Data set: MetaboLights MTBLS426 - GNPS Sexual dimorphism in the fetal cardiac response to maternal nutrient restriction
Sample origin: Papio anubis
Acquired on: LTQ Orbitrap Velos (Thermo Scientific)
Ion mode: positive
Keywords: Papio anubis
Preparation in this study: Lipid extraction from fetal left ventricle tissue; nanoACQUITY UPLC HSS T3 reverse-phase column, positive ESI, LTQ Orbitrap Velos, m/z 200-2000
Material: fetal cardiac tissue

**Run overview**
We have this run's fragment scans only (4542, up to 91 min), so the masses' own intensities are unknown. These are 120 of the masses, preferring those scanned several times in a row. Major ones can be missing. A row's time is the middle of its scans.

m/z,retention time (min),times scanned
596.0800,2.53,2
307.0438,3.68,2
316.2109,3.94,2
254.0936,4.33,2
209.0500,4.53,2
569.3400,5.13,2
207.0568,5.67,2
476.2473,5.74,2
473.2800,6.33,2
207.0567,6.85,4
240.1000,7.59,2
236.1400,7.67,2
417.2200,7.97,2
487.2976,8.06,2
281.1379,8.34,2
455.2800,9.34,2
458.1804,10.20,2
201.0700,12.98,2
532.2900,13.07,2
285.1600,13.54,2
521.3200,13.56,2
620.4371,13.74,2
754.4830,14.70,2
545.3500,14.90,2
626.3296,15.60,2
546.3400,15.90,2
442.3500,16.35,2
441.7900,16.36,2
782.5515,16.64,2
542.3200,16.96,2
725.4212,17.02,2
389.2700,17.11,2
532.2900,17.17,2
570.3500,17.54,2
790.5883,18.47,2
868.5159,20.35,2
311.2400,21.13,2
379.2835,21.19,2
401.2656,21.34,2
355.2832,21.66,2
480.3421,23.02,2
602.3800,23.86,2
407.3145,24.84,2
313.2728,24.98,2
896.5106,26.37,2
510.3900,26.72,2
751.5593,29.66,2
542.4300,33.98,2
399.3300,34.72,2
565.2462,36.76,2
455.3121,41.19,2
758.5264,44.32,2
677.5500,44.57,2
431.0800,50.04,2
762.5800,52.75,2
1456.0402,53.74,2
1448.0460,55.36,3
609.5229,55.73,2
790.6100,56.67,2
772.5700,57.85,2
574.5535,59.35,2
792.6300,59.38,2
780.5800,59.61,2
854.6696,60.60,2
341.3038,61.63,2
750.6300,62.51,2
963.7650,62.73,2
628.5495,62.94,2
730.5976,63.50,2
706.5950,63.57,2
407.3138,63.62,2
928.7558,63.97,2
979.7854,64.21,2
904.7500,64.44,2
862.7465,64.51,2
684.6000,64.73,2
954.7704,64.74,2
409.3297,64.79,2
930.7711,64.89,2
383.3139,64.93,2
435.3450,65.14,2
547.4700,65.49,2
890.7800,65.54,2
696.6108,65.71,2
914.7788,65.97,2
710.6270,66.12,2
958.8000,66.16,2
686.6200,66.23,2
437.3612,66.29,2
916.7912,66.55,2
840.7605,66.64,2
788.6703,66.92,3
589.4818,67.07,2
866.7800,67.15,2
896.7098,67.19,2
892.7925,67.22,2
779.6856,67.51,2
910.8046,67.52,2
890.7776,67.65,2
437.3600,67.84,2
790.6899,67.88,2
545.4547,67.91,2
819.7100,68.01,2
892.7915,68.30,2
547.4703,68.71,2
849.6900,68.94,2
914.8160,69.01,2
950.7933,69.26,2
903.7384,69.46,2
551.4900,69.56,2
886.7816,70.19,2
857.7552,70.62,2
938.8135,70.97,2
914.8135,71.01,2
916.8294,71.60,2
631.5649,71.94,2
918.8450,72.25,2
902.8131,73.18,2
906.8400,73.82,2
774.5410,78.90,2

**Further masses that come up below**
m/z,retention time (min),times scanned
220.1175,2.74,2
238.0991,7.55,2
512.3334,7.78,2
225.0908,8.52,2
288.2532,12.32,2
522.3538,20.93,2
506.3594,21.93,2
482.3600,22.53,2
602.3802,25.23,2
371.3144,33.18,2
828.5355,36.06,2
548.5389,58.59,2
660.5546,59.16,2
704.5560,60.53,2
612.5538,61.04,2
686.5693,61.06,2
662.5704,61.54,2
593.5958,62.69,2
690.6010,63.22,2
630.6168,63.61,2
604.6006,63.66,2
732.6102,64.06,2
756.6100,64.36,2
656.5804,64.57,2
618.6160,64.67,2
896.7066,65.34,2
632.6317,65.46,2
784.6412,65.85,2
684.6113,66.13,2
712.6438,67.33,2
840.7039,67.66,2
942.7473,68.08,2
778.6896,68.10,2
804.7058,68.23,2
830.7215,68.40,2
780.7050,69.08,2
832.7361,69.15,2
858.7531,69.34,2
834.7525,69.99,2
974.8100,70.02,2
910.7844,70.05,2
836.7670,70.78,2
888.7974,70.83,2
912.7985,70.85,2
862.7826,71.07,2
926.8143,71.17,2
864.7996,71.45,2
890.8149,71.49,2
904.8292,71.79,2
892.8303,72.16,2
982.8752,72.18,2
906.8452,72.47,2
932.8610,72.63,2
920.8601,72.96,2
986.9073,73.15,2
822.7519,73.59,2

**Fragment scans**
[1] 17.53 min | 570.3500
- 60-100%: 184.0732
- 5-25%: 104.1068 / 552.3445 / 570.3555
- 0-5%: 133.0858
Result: Lipid LPC 22:5 (C30H52NO7P, [M+H]+); chains and positions are not fixed.
Fragment ions:
  104.1068 = C5H14NO+
  184.0732 = C5H15NO4P+
  552.3445 = C30H51NO6P+ loss of H2O
  570.3555 = precursor

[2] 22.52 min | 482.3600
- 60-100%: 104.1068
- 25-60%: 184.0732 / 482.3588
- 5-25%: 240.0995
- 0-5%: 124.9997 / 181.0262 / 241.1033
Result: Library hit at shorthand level: LPC O-16:0 | C24H52NO6P | [M+H]+.
Fragment ions:
  104.1068 = C5H14NO+
  124.9997 = C2H6O4P+
  181.0262 = C5H10O5P+
  184.0732 = C5H15NO4P+
  240.0995 = C8H19NO5P+
  482.3588 = precursor

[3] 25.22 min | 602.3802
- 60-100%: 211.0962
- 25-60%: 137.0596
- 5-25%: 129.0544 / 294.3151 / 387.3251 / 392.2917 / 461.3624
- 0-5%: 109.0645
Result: Likely the lipid PE 26:3 (C31H56NO8P, [M+H]+).
Fragment ions:
  129.0544 = C6H9O3+
  137.0596 = C8H9O2+
  211.0962 = C11H15O4+
  294.3151 = C20H40N+
  387.3251 = C26H43O2+
  392.2917 = C20H43NO4P+
  461.3624 = C29H49O4+

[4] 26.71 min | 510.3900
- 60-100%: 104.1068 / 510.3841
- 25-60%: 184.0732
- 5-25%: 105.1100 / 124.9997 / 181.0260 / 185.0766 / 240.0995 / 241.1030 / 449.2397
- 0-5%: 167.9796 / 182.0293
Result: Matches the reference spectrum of LPC O-18:0: C26H56NO6P, ion [M+H]+.
Fragment ions:
  104.1068 = C5H14NO+
  124.9997 = C2H6O4P+
  181.0260 = C5H10O5P+
  184.0732 = C5H15NO4P+
  240.0995 = C8H19NO5P+

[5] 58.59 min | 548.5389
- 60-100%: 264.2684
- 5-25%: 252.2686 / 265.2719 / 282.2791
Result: Cer 18:1;O2/18:0, C36H71NO3, [M+H-H2O]+; ceramide by its class-specific fragments.
Fragment ions:
  252.2686 = C17H34N+
  264.2684 = C18H34N+
  282.2791 = C18H36NO+

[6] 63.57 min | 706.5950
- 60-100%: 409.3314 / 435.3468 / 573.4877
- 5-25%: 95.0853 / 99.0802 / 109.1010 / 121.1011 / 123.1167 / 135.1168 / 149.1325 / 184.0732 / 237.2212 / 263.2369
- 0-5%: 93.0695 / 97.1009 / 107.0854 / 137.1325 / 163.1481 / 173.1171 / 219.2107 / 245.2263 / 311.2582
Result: triacylglycerol; TG 40:3; C43H76O6; [M+NH4]+.
Fragment ions:
  95.0853 = C7H11+
  99.0802 = C6H11O+
  109.1010 = C8H13+
  121.1011 = C9H13+
  123.1167 = C9H15+
  135.1168 = C10H15+
  137.1325 = C10H17+
  149.1325 = C11H17+
  219.2107 = C16H27+
  237.2212 = C16H29O+
  245.2263 = C18H29+
  263.2369 = C18H31O+
  409.3314 = C25H45O4+
  435.3468 = C27H47O4+
  573.4877 = C37H65O4+

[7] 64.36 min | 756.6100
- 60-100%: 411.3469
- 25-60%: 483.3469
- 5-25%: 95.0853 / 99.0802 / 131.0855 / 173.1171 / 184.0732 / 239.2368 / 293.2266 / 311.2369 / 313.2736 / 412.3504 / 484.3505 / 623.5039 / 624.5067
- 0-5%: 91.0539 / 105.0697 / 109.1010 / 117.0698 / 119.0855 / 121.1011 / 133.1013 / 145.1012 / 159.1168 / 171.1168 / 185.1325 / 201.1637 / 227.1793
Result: [M+NH4]+ of TG 44:6, C47H78O6 (rule-based lipid annotation).
Fragment ions:
  91.0539 = C7H7+
  95.0853 = C7H11+
  99.0802 = C6H11O+
  109.1010 = C8H13+
  119.0855 = C9H11+
  131.0855 = C10H11+
  133.1013 = C10H13+
  145.1012 = C11H13+
  159.1168 = C12H15+
  173.1171 = C9H17O3+
  201.1637 = C15H21+
  239.2368 = C16H31O+
  293.2266 = C22H29+
  311.2369 = C22H31O+
  313.2736 = C19H37O3+
  411.3469 = C25H47O4+
  483.3469 = C31H47O4+
  623.5039 = C41H67O4+

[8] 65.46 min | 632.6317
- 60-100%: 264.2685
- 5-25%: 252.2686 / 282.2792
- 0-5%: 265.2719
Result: ceramide; Cer 18:1;O2/24:0; C42H83NO3; [M+H-H2O]+.
Fragment ions:
  252.2686 = C17H34N+
  264.2685 = C18H34N+
  282.2792 = C18H36NO+

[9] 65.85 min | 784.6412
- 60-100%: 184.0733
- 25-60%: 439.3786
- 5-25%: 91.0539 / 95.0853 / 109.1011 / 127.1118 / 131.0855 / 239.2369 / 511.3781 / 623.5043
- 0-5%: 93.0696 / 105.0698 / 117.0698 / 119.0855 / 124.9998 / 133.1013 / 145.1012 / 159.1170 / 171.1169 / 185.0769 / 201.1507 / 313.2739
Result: Level 3: TG 46:6 | C49H82O6 | [M+NH4]+.
Fragment ions:
  91.0539 = C7H7+
  95.0853 = C7H11+
  105.0698 = C8H9+
  109.1011 = C8H13+
  117.0698 = C9H9+
  119.0855 = C9H11+
  127.1118 = C8H15O+
  131.0855 = C10H11+
  145.1012 = C11H13+
  239.2369 = C16H31O+
  439.3786 = C27H51O4+
  511.3781 = C33H51O4+
  623.5043 = C41H67O4+

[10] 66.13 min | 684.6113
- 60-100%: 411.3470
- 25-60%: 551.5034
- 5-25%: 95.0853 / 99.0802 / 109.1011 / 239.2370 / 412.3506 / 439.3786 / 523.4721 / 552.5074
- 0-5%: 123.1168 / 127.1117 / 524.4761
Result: [M+NH4]+ of TG 38:0, C41H78O6 (rule-based lipid annotation). Only the total of carbons and double bonds is known.
Fragment ions:
  95.0853 = C7H11+
  99.0802 = C6H11O+
  109.1011 = C8H13+
  127.1117 = C8H15O+
  239.2370 = C16H31O+
  411.3470 = C25H47O4+
  439.3786 = C27H51O4+
  523.4721 = C33H63O4+
  551.5034 = C35H67O4+

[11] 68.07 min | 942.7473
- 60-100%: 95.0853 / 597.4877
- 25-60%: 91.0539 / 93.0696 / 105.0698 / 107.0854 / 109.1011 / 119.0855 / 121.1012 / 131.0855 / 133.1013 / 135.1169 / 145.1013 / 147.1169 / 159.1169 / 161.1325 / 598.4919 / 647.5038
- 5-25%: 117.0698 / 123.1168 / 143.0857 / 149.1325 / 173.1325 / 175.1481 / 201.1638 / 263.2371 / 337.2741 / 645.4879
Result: Lipid: TG 58:11 (C61H96O6, [M+NH4]+).
Fragment ions:
  91.0539 = C7H7+
  93.0696 = C7H9+
  95.0853 = C7H11+
  105.0698 = C8H9+
  107.0854 = C8H11+
  109.1011 = C8H13+
  117.0698 = C9H9+
  119.0855 = C9H11+
  121.1012 = C9H13+
  123.1168 = C9H15+
  131.0855 = C10H11+
  133.1013 = C10H13+
  135.1169 = C10H15+
  143.0857 = C11H11+
  145.1013 = C11H13+
  147.1169 = C11H15+
  149.1325 = C11H17+
  159.1169 = C12H15+
  161.1325 = C12H17+
  173.1325 = C13H17+
  175.1481 = C13H19+
  201.1638 = C15H21+
  263.2371 = C18H31O+
  337.2741 = C21H37O3+
  597.4877 = C39H65O4+
  645.4879 = C43H65O4+
  647.5038 = C43H67O4+

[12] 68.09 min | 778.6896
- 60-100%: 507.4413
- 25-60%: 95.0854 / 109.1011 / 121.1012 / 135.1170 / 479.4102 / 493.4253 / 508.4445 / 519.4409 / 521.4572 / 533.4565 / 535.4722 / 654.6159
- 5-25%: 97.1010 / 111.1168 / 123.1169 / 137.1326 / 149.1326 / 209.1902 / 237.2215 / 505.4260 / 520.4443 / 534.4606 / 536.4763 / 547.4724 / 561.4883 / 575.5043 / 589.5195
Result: Level 3: TG 45:2 | C48H88O6 | [M+NH4]+.
Fragment ions:
  95.0854 = C7H11+
  97.1010 = C7H13+
  109.1011 = C8H13+
  111.1168 = C8H15+
  121.1012 = C9H13+
  123.1169 = C9H15+
  135.1170 = C10H15+
  137.1326 = C10H17+
  149.1326 = C11H17+
  209.1902 = C14H25O+
  237.2215 = C16H29O+
  479.4102 = C30H55O4+
  493.4253 = C31H57O4+
  505.4260 = C32H57O4+
  507.4413 = C32H59O4+
  519.4409 = C33H59O4+
  521.4572 = C33H61O4+
  533.4565 = C34H61O4+
  535.4722 = C34H63O4+
  547.4724 = C35H63O4+
  561.4883 = C36H65O4+
  575.5043 = C37H67O4+
  589.5195 = C38H69O4+

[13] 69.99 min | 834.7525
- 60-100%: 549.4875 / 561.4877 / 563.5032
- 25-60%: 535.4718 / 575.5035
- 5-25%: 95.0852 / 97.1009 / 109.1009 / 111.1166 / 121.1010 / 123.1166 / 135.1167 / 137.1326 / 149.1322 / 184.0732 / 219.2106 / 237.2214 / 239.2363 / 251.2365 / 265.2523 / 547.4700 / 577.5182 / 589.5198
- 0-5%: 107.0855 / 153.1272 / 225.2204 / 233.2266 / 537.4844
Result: Lipid: TG 49:2 (C52H96O6, [M+NH4]+).
Fragment ions:
  95.0852 = C7H11+
  97.1009 = C7H13+
  109.1009 = C8H13+
  111.1166 = C8H15+
  121.1010 = C9H13+
  123.1166 = C9H15+
  135.1167 = C10H15+
  137.1326 = C10H17+
  149.1322 = C11H17+
  219.2106 = C16H27+
  233.2266 = C17H29+
  237.2214 = C16H29O+
  239.2363 = C16H31O+
  251.2365 = C17H31O+
  265.2523 = C18H33O+
  535.4718 = C34H63O4+
  547.4700 = C35H63O4+
  549.4875 = C35H65O4+
  561.4877 = C36H65O4+
  563.5032 = C36H67O4+
  575.5035 = C37H67O4+
  577.5182 = C37H69O4+
  589.5198 = C38H69O4+

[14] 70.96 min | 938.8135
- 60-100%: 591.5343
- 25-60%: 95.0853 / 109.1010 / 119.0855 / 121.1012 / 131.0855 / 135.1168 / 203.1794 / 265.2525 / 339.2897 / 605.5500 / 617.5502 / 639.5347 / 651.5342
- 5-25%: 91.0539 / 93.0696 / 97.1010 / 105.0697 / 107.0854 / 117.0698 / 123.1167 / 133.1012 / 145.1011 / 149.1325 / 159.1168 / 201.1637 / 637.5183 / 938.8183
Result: Level 3: TG 57:6 | C60H104O6 | [M+NH4]+. Sum composition; the individual chains are not resolved.
Fragment ions:
  91.0539 = C7H7+
  93.0696 = C7H9+
  95.0853 = C7H11+
  97.1010 = C7H13+
  105.0697 = C8H9+
  107.0854 = C8H11+
  109.1010 = C8H13+
  117.0698 = C9H9+
  119.0855 = C9H11+
  121.1012 = C9H13+
  123.1167 = C9H15+
  131.0855 = C10H11+
  133.1012 = C10H13+
  135.1168 = C10H15+
  145.1011 = C11H13+
  149.1325 = C11H17+
  159.1168 = C12H15+
  201.1637 = C15H21+
  203.1794 = C15H23+
  265.2525 = C18H33O+
  339.2897 = C21H39O3+
  591.5343 = C38H71O4+
  605.5500 = C39H73O4+
  617.5502 = C40H73O4+
  637.5183 = C42H69O4+
  639.5347 = C42H71O4+
  651.5342 = C43H71O4+
  938.8183 = precursor

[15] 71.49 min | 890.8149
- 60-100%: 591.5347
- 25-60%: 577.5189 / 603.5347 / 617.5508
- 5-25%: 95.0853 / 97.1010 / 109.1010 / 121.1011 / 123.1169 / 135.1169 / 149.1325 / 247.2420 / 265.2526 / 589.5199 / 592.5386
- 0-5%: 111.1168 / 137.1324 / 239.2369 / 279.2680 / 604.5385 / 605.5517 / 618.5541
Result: triacylglycerol; TG 53:2; C56H104O6; [M+NH4]+. Sum composition; the individual chains are not resolved.
Fragment ions:
  95.0853 = C7H11+
  97.1010 = C7H13+
  109.1010 = C8H13+
  111.1168 = C8H15+
  121.1011 = C9H13+
  123.1169 = C9H15+
  135.1169 = C10H15+
  149.1325 = C11H17+
  247.2420 = C18H31+
  265.2526 = C18H33O+
  279.2680 = C19H35O+
  577.5189 = C37H69O4+
  589.5199 = C38H69O4+
  591.5347 = C38H71O4+
  603.5347 = C39H71O4+
  605.5517 = C39H73O4+
  617.5508 = C40H73O4+

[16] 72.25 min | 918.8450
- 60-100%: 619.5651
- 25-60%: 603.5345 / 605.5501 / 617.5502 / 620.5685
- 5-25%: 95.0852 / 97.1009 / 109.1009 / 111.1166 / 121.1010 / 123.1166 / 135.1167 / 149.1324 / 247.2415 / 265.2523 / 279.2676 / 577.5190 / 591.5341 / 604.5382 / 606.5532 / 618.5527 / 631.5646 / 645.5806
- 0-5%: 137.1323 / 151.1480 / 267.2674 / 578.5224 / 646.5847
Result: triacylglycerol; TG 55:2; C58H108O6; [M+NH4]+.
Fragment ions:
  95.0852 = C7H11+
  97.1009 = C7H13+
  109.1009 = C8H13+
  111.1166 = C8H15+
  121.1010 = C9H13+
  123.1166 = C9H15+
  135.1167 = C10H15+
  137.1323 = C10H17+
  149.1324 = C11H17+
  247.2415 = C18H31+
  265.2523 = C18H33O+
  279.2676 = C19H35O+
  577.5190 = C37H69O4+
  591.5341 = C38H71O4+
  603.5345 = C39H71O4+
  605.5501 = C39H73O4+
  617.5502 = C40H73O4+
  619.5651 = C40H75O4+
  631.5646 = C41H75O4+
  645.5806 = C42H77O4+

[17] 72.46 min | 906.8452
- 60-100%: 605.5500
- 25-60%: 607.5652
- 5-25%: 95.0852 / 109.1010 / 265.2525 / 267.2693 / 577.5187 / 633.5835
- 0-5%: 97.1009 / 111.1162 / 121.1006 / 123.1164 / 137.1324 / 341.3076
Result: Lipid: TG 54:1 (C57H108O6, [M+NH4]+).
Fragment ions:
  95.0852 = C7H11+
  109.1010 = C8H13+
  123.1164 = C9H15+
  265.2525 = C18H33O+
  267.2693 = C18H35O+
  577.5187 = C37H69O4+
  605.5500 = C39H73O4+
  607.5652 = C39H75O4+
  633.5835 = C41H77O4+

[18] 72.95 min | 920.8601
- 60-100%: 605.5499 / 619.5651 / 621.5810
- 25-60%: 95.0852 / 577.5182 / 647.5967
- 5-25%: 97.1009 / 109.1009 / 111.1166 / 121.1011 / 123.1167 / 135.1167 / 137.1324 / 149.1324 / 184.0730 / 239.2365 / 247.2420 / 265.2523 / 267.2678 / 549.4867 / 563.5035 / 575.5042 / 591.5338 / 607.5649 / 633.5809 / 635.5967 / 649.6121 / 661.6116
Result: Level 3: TG 55:1 | C58H110O6 | [M+NH4]+.
Fragment ions:
  95.0852 = C7H11+
  97.1009 = C7H13+
  109.1009 = C8H13+
  111.1166 = C8H15+
  121.1011 = C9H13+
  123.1167 = C9H15+
  135.1167 = C10H15+
  137.1324 = C10H17+
  149.1324 = C11H17+
  239.2365 = C16H31O+
  247.2420 = C18H31+
  265.2523 = C18H33O+
  267.2678 = C18H35O+
  549.4867 = C35H65O4+
  563.5035 = C36H67O4+
  577.5182 = C37H69O4+
  591.5338 = C38H71O4+
  605.5499 = C39H73O4+
  607.5649 = C39H75O4+
  619.5651 = C40H75O4+
  621.5810 = C40H77O4+
  633.5809 = C41H77O4+
  635.5967 = C41H79O4+
  647.5967 = C42H79O4+
  649.6121 = C42H81O4+
  661.6116 = C43H81O4+

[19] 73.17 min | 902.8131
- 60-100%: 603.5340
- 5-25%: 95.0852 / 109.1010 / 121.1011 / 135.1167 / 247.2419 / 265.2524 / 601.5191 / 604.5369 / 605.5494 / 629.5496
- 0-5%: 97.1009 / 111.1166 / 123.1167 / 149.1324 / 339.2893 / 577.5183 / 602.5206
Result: Lipid: TG 54:3 (C57H104O6, [M+NH4]+). Sum composition; the individual chains are not resolved.
Fragment ions:
  95.0852 = C7H11+
  97.1009 = C7H13+
  109.1010 = C8H13+
  121.1011 = C9H13+
  123.1167 = C9H15+
  135.1167 = C10H15+
  149.1324 = C11H17+
  247.2419 = C18H31+
  265.2524 = C18H33O+
  339.2893 = C21H39O3+
  577.5183 = C37H69O4+
  601.5191 = C39H69O4+
  603.5340 = C39H71O4+
  605.5494 = C39H73O4+
  629.5496 = C41H73O4+

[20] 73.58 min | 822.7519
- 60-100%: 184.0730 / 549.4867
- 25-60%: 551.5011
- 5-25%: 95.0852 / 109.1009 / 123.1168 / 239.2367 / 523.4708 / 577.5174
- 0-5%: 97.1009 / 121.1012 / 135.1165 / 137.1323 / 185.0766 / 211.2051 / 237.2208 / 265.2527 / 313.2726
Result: Lipid: TG 48:1 (C51H96O6, [M+NH4]+).
Fragment ions:
  95.0852 = C7H11+
  97.1009 = C7H13+
  109.1009 = C8H13+
  123.1168 = C9H15+
  137.1323 = C10H17+
  237.2208 = C16H29O+
  239.2367 = C16H31O+
  523.4708 = C33H63O4+
  549.4867 = C35H65O4+
  551.5011 = C35H67O4+
  577.5174 = C37H69O4+

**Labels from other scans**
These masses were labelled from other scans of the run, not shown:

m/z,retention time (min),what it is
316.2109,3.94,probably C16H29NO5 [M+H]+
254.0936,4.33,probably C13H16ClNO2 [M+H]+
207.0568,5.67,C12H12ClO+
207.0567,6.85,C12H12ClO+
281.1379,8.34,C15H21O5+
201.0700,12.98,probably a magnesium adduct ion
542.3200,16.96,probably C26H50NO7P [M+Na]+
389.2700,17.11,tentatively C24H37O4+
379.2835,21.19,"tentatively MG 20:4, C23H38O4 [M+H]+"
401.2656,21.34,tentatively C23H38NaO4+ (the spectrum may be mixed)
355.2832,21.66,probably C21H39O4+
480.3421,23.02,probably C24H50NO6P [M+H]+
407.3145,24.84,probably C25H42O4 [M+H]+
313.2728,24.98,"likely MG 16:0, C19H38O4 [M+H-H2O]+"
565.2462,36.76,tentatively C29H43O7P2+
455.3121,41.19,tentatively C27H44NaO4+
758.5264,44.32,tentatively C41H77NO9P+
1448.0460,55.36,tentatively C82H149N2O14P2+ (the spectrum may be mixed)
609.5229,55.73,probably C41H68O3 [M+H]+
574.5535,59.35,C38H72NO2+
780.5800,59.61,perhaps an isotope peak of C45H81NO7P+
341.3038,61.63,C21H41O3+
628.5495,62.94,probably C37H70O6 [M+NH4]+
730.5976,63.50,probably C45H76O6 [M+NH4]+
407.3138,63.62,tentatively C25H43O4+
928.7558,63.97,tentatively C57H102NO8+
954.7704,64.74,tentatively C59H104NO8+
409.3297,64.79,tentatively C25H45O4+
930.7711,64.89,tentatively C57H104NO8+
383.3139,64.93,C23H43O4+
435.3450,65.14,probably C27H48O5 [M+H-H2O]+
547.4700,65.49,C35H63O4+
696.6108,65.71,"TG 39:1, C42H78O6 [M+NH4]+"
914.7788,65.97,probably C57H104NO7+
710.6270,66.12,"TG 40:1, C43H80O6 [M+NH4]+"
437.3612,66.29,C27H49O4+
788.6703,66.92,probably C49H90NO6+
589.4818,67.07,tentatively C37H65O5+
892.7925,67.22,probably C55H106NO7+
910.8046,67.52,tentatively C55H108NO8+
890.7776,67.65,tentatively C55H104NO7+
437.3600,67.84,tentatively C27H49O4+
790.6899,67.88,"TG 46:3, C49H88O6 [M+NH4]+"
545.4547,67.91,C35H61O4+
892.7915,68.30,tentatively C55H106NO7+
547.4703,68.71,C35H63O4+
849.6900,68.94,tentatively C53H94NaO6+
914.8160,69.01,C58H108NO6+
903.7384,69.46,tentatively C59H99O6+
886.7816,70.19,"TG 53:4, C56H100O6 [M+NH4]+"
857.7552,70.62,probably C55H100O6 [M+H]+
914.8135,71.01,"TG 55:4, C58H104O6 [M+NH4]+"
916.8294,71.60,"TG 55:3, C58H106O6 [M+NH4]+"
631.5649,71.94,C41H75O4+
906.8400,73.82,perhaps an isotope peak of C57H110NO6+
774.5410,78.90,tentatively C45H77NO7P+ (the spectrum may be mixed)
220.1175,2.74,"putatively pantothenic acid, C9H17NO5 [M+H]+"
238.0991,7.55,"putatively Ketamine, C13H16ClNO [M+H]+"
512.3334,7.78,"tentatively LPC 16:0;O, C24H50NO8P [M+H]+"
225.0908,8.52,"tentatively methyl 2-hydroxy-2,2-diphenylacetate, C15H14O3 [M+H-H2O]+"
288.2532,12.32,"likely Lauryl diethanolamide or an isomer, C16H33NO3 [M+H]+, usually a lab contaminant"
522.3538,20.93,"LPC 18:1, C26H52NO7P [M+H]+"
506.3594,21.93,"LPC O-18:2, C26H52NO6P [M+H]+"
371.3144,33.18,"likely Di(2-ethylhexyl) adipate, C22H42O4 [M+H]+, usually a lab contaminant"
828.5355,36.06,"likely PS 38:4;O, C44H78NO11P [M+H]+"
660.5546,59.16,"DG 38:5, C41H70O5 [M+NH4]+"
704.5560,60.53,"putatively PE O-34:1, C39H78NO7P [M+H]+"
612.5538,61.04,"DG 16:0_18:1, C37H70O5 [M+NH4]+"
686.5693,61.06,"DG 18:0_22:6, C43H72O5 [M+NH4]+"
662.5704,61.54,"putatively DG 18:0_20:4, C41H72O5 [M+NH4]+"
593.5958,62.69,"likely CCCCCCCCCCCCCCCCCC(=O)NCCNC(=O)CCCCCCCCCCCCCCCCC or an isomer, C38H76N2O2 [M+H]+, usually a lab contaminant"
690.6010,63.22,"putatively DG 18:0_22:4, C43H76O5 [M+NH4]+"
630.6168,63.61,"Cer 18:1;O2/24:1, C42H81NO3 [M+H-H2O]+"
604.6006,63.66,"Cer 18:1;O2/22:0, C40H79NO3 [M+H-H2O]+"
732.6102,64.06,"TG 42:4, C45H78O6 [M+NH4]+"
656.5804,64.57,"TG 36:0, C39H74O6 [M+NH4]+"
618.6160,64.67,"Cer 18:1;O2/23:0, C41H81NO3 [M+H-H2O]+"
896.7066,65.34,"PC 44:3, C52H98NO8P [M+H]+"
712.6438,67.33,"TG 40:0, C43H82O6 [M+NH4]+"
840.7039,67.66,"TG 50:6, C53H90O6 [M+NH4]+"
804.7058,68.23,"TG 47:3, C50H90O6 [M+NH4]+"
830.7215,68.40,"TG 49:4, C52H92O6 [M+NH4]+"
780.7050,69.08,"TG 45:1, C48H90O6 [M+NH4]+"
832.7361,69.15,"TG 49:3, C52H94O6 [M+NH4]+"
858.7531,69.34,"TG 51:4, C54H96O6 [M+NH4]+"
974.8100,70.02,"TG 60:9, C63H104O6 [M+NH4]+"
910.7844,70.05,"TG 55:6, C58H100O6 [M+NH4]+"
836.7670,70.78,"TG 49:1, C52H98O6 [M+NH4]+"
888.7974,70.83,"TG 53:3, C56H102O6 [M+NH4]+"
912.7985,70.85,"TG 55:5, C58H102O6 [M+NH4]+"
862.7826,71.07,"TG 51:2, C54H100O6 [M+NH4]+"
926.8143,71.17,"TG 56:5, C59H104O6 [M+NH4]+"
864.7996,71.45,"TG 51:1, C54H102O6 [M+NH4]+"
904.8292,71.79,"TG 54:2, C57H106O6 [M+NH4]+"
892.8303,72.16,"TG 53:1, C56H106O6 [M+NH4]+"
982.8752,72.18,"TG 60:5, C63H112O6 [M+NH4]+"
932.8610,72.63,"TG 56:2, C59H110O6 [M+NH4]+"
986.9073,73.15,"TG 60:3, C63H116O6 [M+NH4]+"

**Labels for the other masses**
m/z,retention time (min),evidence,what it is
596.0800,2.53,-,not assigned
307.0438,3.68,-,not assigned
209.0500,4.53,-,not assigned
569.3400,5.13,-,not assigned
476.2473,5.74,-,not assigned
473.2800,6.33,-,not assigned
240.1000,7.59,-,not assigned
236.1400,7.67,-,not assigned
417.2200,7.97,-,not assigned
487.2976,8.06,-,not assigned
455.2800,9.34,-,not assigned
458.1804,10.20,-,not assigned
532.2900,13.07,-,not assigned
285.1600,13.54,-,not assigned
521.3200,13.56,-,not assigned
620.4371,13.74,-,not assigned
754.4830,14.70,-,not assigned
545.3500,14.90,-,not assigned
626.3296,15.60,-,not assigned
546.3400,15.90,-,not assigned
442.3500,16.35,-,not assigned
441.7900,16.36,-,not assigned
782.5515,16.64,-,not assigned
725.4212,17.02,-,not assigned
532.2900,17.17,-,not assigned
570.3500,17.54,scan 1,"LPC 22:5, C30H52NO7P [M+H]+"
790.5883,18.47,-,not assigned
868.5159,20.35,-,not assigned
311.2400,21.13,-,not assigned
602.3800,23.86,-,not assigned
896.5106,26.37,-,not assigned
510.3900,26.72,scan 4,"putatively LPC O-18:0, C26H56NO6P [M+H]+"
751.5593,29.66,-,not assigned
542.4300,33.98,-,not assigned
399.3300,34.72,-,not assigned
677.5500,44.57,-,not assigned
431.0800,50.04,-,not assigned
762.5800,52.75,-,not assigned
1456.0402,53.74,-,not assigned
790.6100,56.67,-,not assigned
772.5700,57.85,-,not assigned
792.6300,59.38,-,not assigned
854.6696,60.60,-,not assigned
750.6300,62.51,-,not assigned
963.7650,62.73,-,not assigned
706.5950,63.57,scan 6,"TG 40:3, C43H76O6 [M+NH4]+"
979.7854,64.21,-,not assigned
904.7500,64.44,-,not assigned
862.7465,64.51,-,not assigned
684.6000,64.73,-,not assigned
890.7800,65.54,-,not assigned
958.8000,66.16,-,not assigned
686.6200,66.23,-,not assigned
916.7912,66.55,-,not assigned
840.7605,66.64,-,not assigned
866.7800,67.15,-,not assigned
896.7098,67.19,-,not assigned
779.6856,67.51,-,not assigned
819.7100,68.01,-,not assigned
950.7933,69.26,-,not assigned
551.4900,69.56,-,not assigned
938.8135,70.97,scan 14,"TG 57:6, C60H104O6 [M+NH4]+"
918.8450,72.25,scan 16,"TG 55:2, C58H108O6 [M+NH4]+"
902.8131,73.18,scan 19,"TG 54:3, C57H104O6 [M+NH4]+"
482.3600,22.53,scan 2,"putatively LPC O-16:0, C24H52NO6P [M+H]+"
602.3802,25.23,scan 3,"likely PE 26:3, C31H56NO8P [M+H]+"
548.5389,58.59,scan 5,"Cer 18:1;O2/18:0, C36H71NO3 [M+H-H2O]+"
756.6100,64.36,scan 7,"TG 44:6, C47H78O6 [M+NH4]+"
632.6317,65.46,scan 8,"Cer 18:1;O2/24:0, C42H83NO3 [M+H-H2O]+"
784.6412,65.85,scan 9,"TG 46:6, C49H82O6 [M+NH4]+"
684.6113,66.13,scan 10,"TG 38:0, C41H78O6 [M+NH4]+"
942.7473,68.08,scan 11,"TG 58:11, C61H96O6 [M+NH4]+"
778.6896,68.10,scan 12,"TG 45:2, C48H88O6 [M+NH4]+"
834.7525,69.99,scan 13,"TG 49:2, C52H96O6 [M+NH4]+"
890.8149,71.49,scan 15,"TG 53:2, C56H104O6 [M+NH4]+"
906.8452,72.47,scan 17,"TG 54:1, C57H108O6 [M+NH4]+"
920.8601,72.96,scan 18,"TG 55:1, C58H110O6 [M+NH4]+"
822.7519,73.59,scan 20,"TG 48:1, C51H96O6 [M+NH4]+"

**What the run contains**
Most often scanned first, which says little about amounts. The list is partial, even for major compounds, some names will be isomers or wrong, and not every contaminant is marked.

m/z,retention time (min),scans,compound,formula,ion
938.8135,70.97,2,TG 57:6,C60H104O6,[M+NH4]+
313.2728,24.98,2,likely MG 16:0,C19H38O4,[M+H-H2O]+
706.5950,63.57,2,TG 40:3,C43H76O6,[M+NH4]+
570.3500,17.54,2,LPC 22:5,C30H52NO7P,[M+H]+
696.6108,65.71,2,TG 39:1,C42H78O6,[M+NH4]+
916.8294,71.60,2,TG 55:3,C58H106O6,[M+NH4]+
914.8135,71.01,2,TG 55:4,C58H104O6,[M+NH4]+
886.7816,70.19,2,TG 53:4,C56H100O6,[M+NH4]+
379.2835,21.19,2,tentatively MG 20:4,C23H38O4,[M+H]+
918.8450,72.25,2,TG 55:2,C58H108O6,[M+NH4]+
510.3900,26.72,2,putatively LPC O-18:0,C26H56NO6P,[M+H]+
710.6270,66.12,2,TG 40:1,C43H80O6,[M+NH4]+
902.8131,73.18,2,TG 54:3,C57H104O6,[M+NH4]+
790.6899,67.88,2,TG 46:3,C49H88O6,[M+NH4]+
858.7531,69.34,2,TG 51:4,C54H96O6,[M+NH4]+
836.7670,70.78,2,TG 49:1,C52H98O6,[M+NH4]+
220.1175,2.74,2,putatively pantothenic acid,C9H17NO5,[M+H]+
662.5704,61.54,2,putatively DG 18:0_20:4,C41H72O5,[M+NH4]+
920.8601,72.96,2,TG 55:1,C58H110O6,[M+NH4]+
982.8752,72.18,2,TG 60:5,C63H112O6,[M+NH4]+
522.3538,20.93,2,LPC 18:1,C26H52NO7P,[M+H]+
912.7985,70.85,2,TG 55:5,C58H102O6,[M+NH4]+
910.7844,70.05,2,TG 55:6,C58H100O6,[M+NH4]+
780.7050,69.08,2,TG 45:1,C48H90O6,[M+NH4]+
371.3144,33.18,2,"likely Di(2-ethylhexyl) adipate, usually a lab contaminant",C22H42O4,[M+H]+
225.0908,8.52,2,"tentatively methyl 2-hydroxy-2,2-diphenylacetate",C15H14O3,[M+H-H2O]+
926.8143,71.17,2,TG 56:5,C59H104O6,[M+NH4]+
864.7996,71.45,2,TG 51:1,C54H102O6,[M+NH4]+
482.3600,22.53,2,putatively LPC O-16:0,C24H52NO6P,[M+H]+
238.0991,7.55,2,putatively Ketamine,C13H16ClNO,[M+H]+
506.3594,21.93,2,LPC O-18:2,C26H52NO6P,[M+H]+
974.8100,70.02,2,TG 60:9,C63H104O6,[M+NH4]+
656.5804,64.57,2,TG 36:0,C39H74O6,[M+NH4]+
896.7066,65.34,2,PC 44:3,C52H98NO8P,[M+H]+
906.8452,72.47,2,TG 54:1,C57H108O6,[M+NH4]+
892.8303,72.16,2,TG 53:1,C56H106O6,[M+NH4]+
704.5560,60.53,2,putatively PE O-34:1,C39H78NO7P,[M+H]+
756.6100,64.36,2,TG 44:6,C47H78O6,[M+NH4]+
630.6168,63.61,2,Cer 18:1;O2/24:1,C42H81NO3,[M+H-H2O]+
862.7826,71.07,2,TG 51:2,C54H100O6,[M+NH4]+
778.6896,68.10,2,TG 45:2,C48H88O6,[M+NH4]+
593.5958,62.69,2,"likely CCCCCCCCCCCCCCCCCC(=O)NCCNC(=O)CCCCCCCCCCCCCCCCC or an isomer, usually a lab contaminant",C38H76N2O2,[M+H]+
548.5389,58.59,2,Cer 18:1;O2/18:0,C36H71NO3,[M+H-H2O]+
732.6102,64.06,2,TG 42:4,C45H78O6,[M+NH4]+
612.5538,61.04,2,DG 16:0_18:1,C37H70O5,[M+NH4]+
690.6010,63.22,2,putatively DG 18:0_22:4,C43H76O5,[M+NH4]+
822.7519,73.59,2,TG 48:1,C51H96O6,[M+NH4]+
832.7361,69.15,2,TG 49:3,C52H94O6,[M+NH4]+
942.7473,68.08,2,TG 58:11,C61H96O6,[M+NH4]+
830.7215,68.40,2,TG 49:4,C52H92O6,[M+NH4]+
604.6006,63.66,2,Cer 18:1;O2/22:0,C40H79NO3,[M+H-H2O]+
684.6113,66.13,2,TG 38:0,C41H78O6,[M+NH4]+
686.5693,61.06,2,DG 18:0_22:6,C43H72O5,[M+NH4]+
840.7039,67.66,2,TG 50:6,C53H90O6,[M+NH4]+
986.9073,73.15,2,TG 60:3,C63H116O6,[M+NH4]+
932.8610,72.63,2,TG 56:2,C59H110O6,[M+NH4]+
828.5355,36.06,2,likely PS 38:4;O,C44H78NO11P,[M+H]+
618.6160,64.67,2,Cer 18:1;O2/23:0,C41H81NO3,[M+H-H2O]+
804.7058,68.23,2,TG 47:3,C50H90O6,[M+NH4]+
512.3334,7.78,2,tentatively LPC 16:0;O,C24H50NO8P,[M+H]+
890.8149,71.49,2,TG 53:2,C56H104O6,[M+NH4]+
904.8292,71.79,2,TG 54:2,C57H106O6,[M+NH4]+
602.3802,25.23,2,likely PE 26:3,C31H56NO8P,[M+H]+
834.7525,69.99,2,TG 49:2,C52H96O6,[M+NH4]+
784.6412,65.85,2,TG 46:6,C49H82O6,[M+NH4]+
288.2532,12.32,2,"likely Lauryl diethanolamide or an isomer, usually a lab contaminant",C16H33NO3,[M+H]+
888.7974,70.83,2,TG 53:3,C56H102O6,[M+NH4]+
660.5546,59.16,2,DG 38:5,C41H70O5,[M+NH4]+
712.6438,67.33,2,TG 40:0,C43H82O6,[M+NH4]+
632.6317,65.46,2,Cer 18:1;O2/24:0,C42H83NO3,[M+H-H2O]+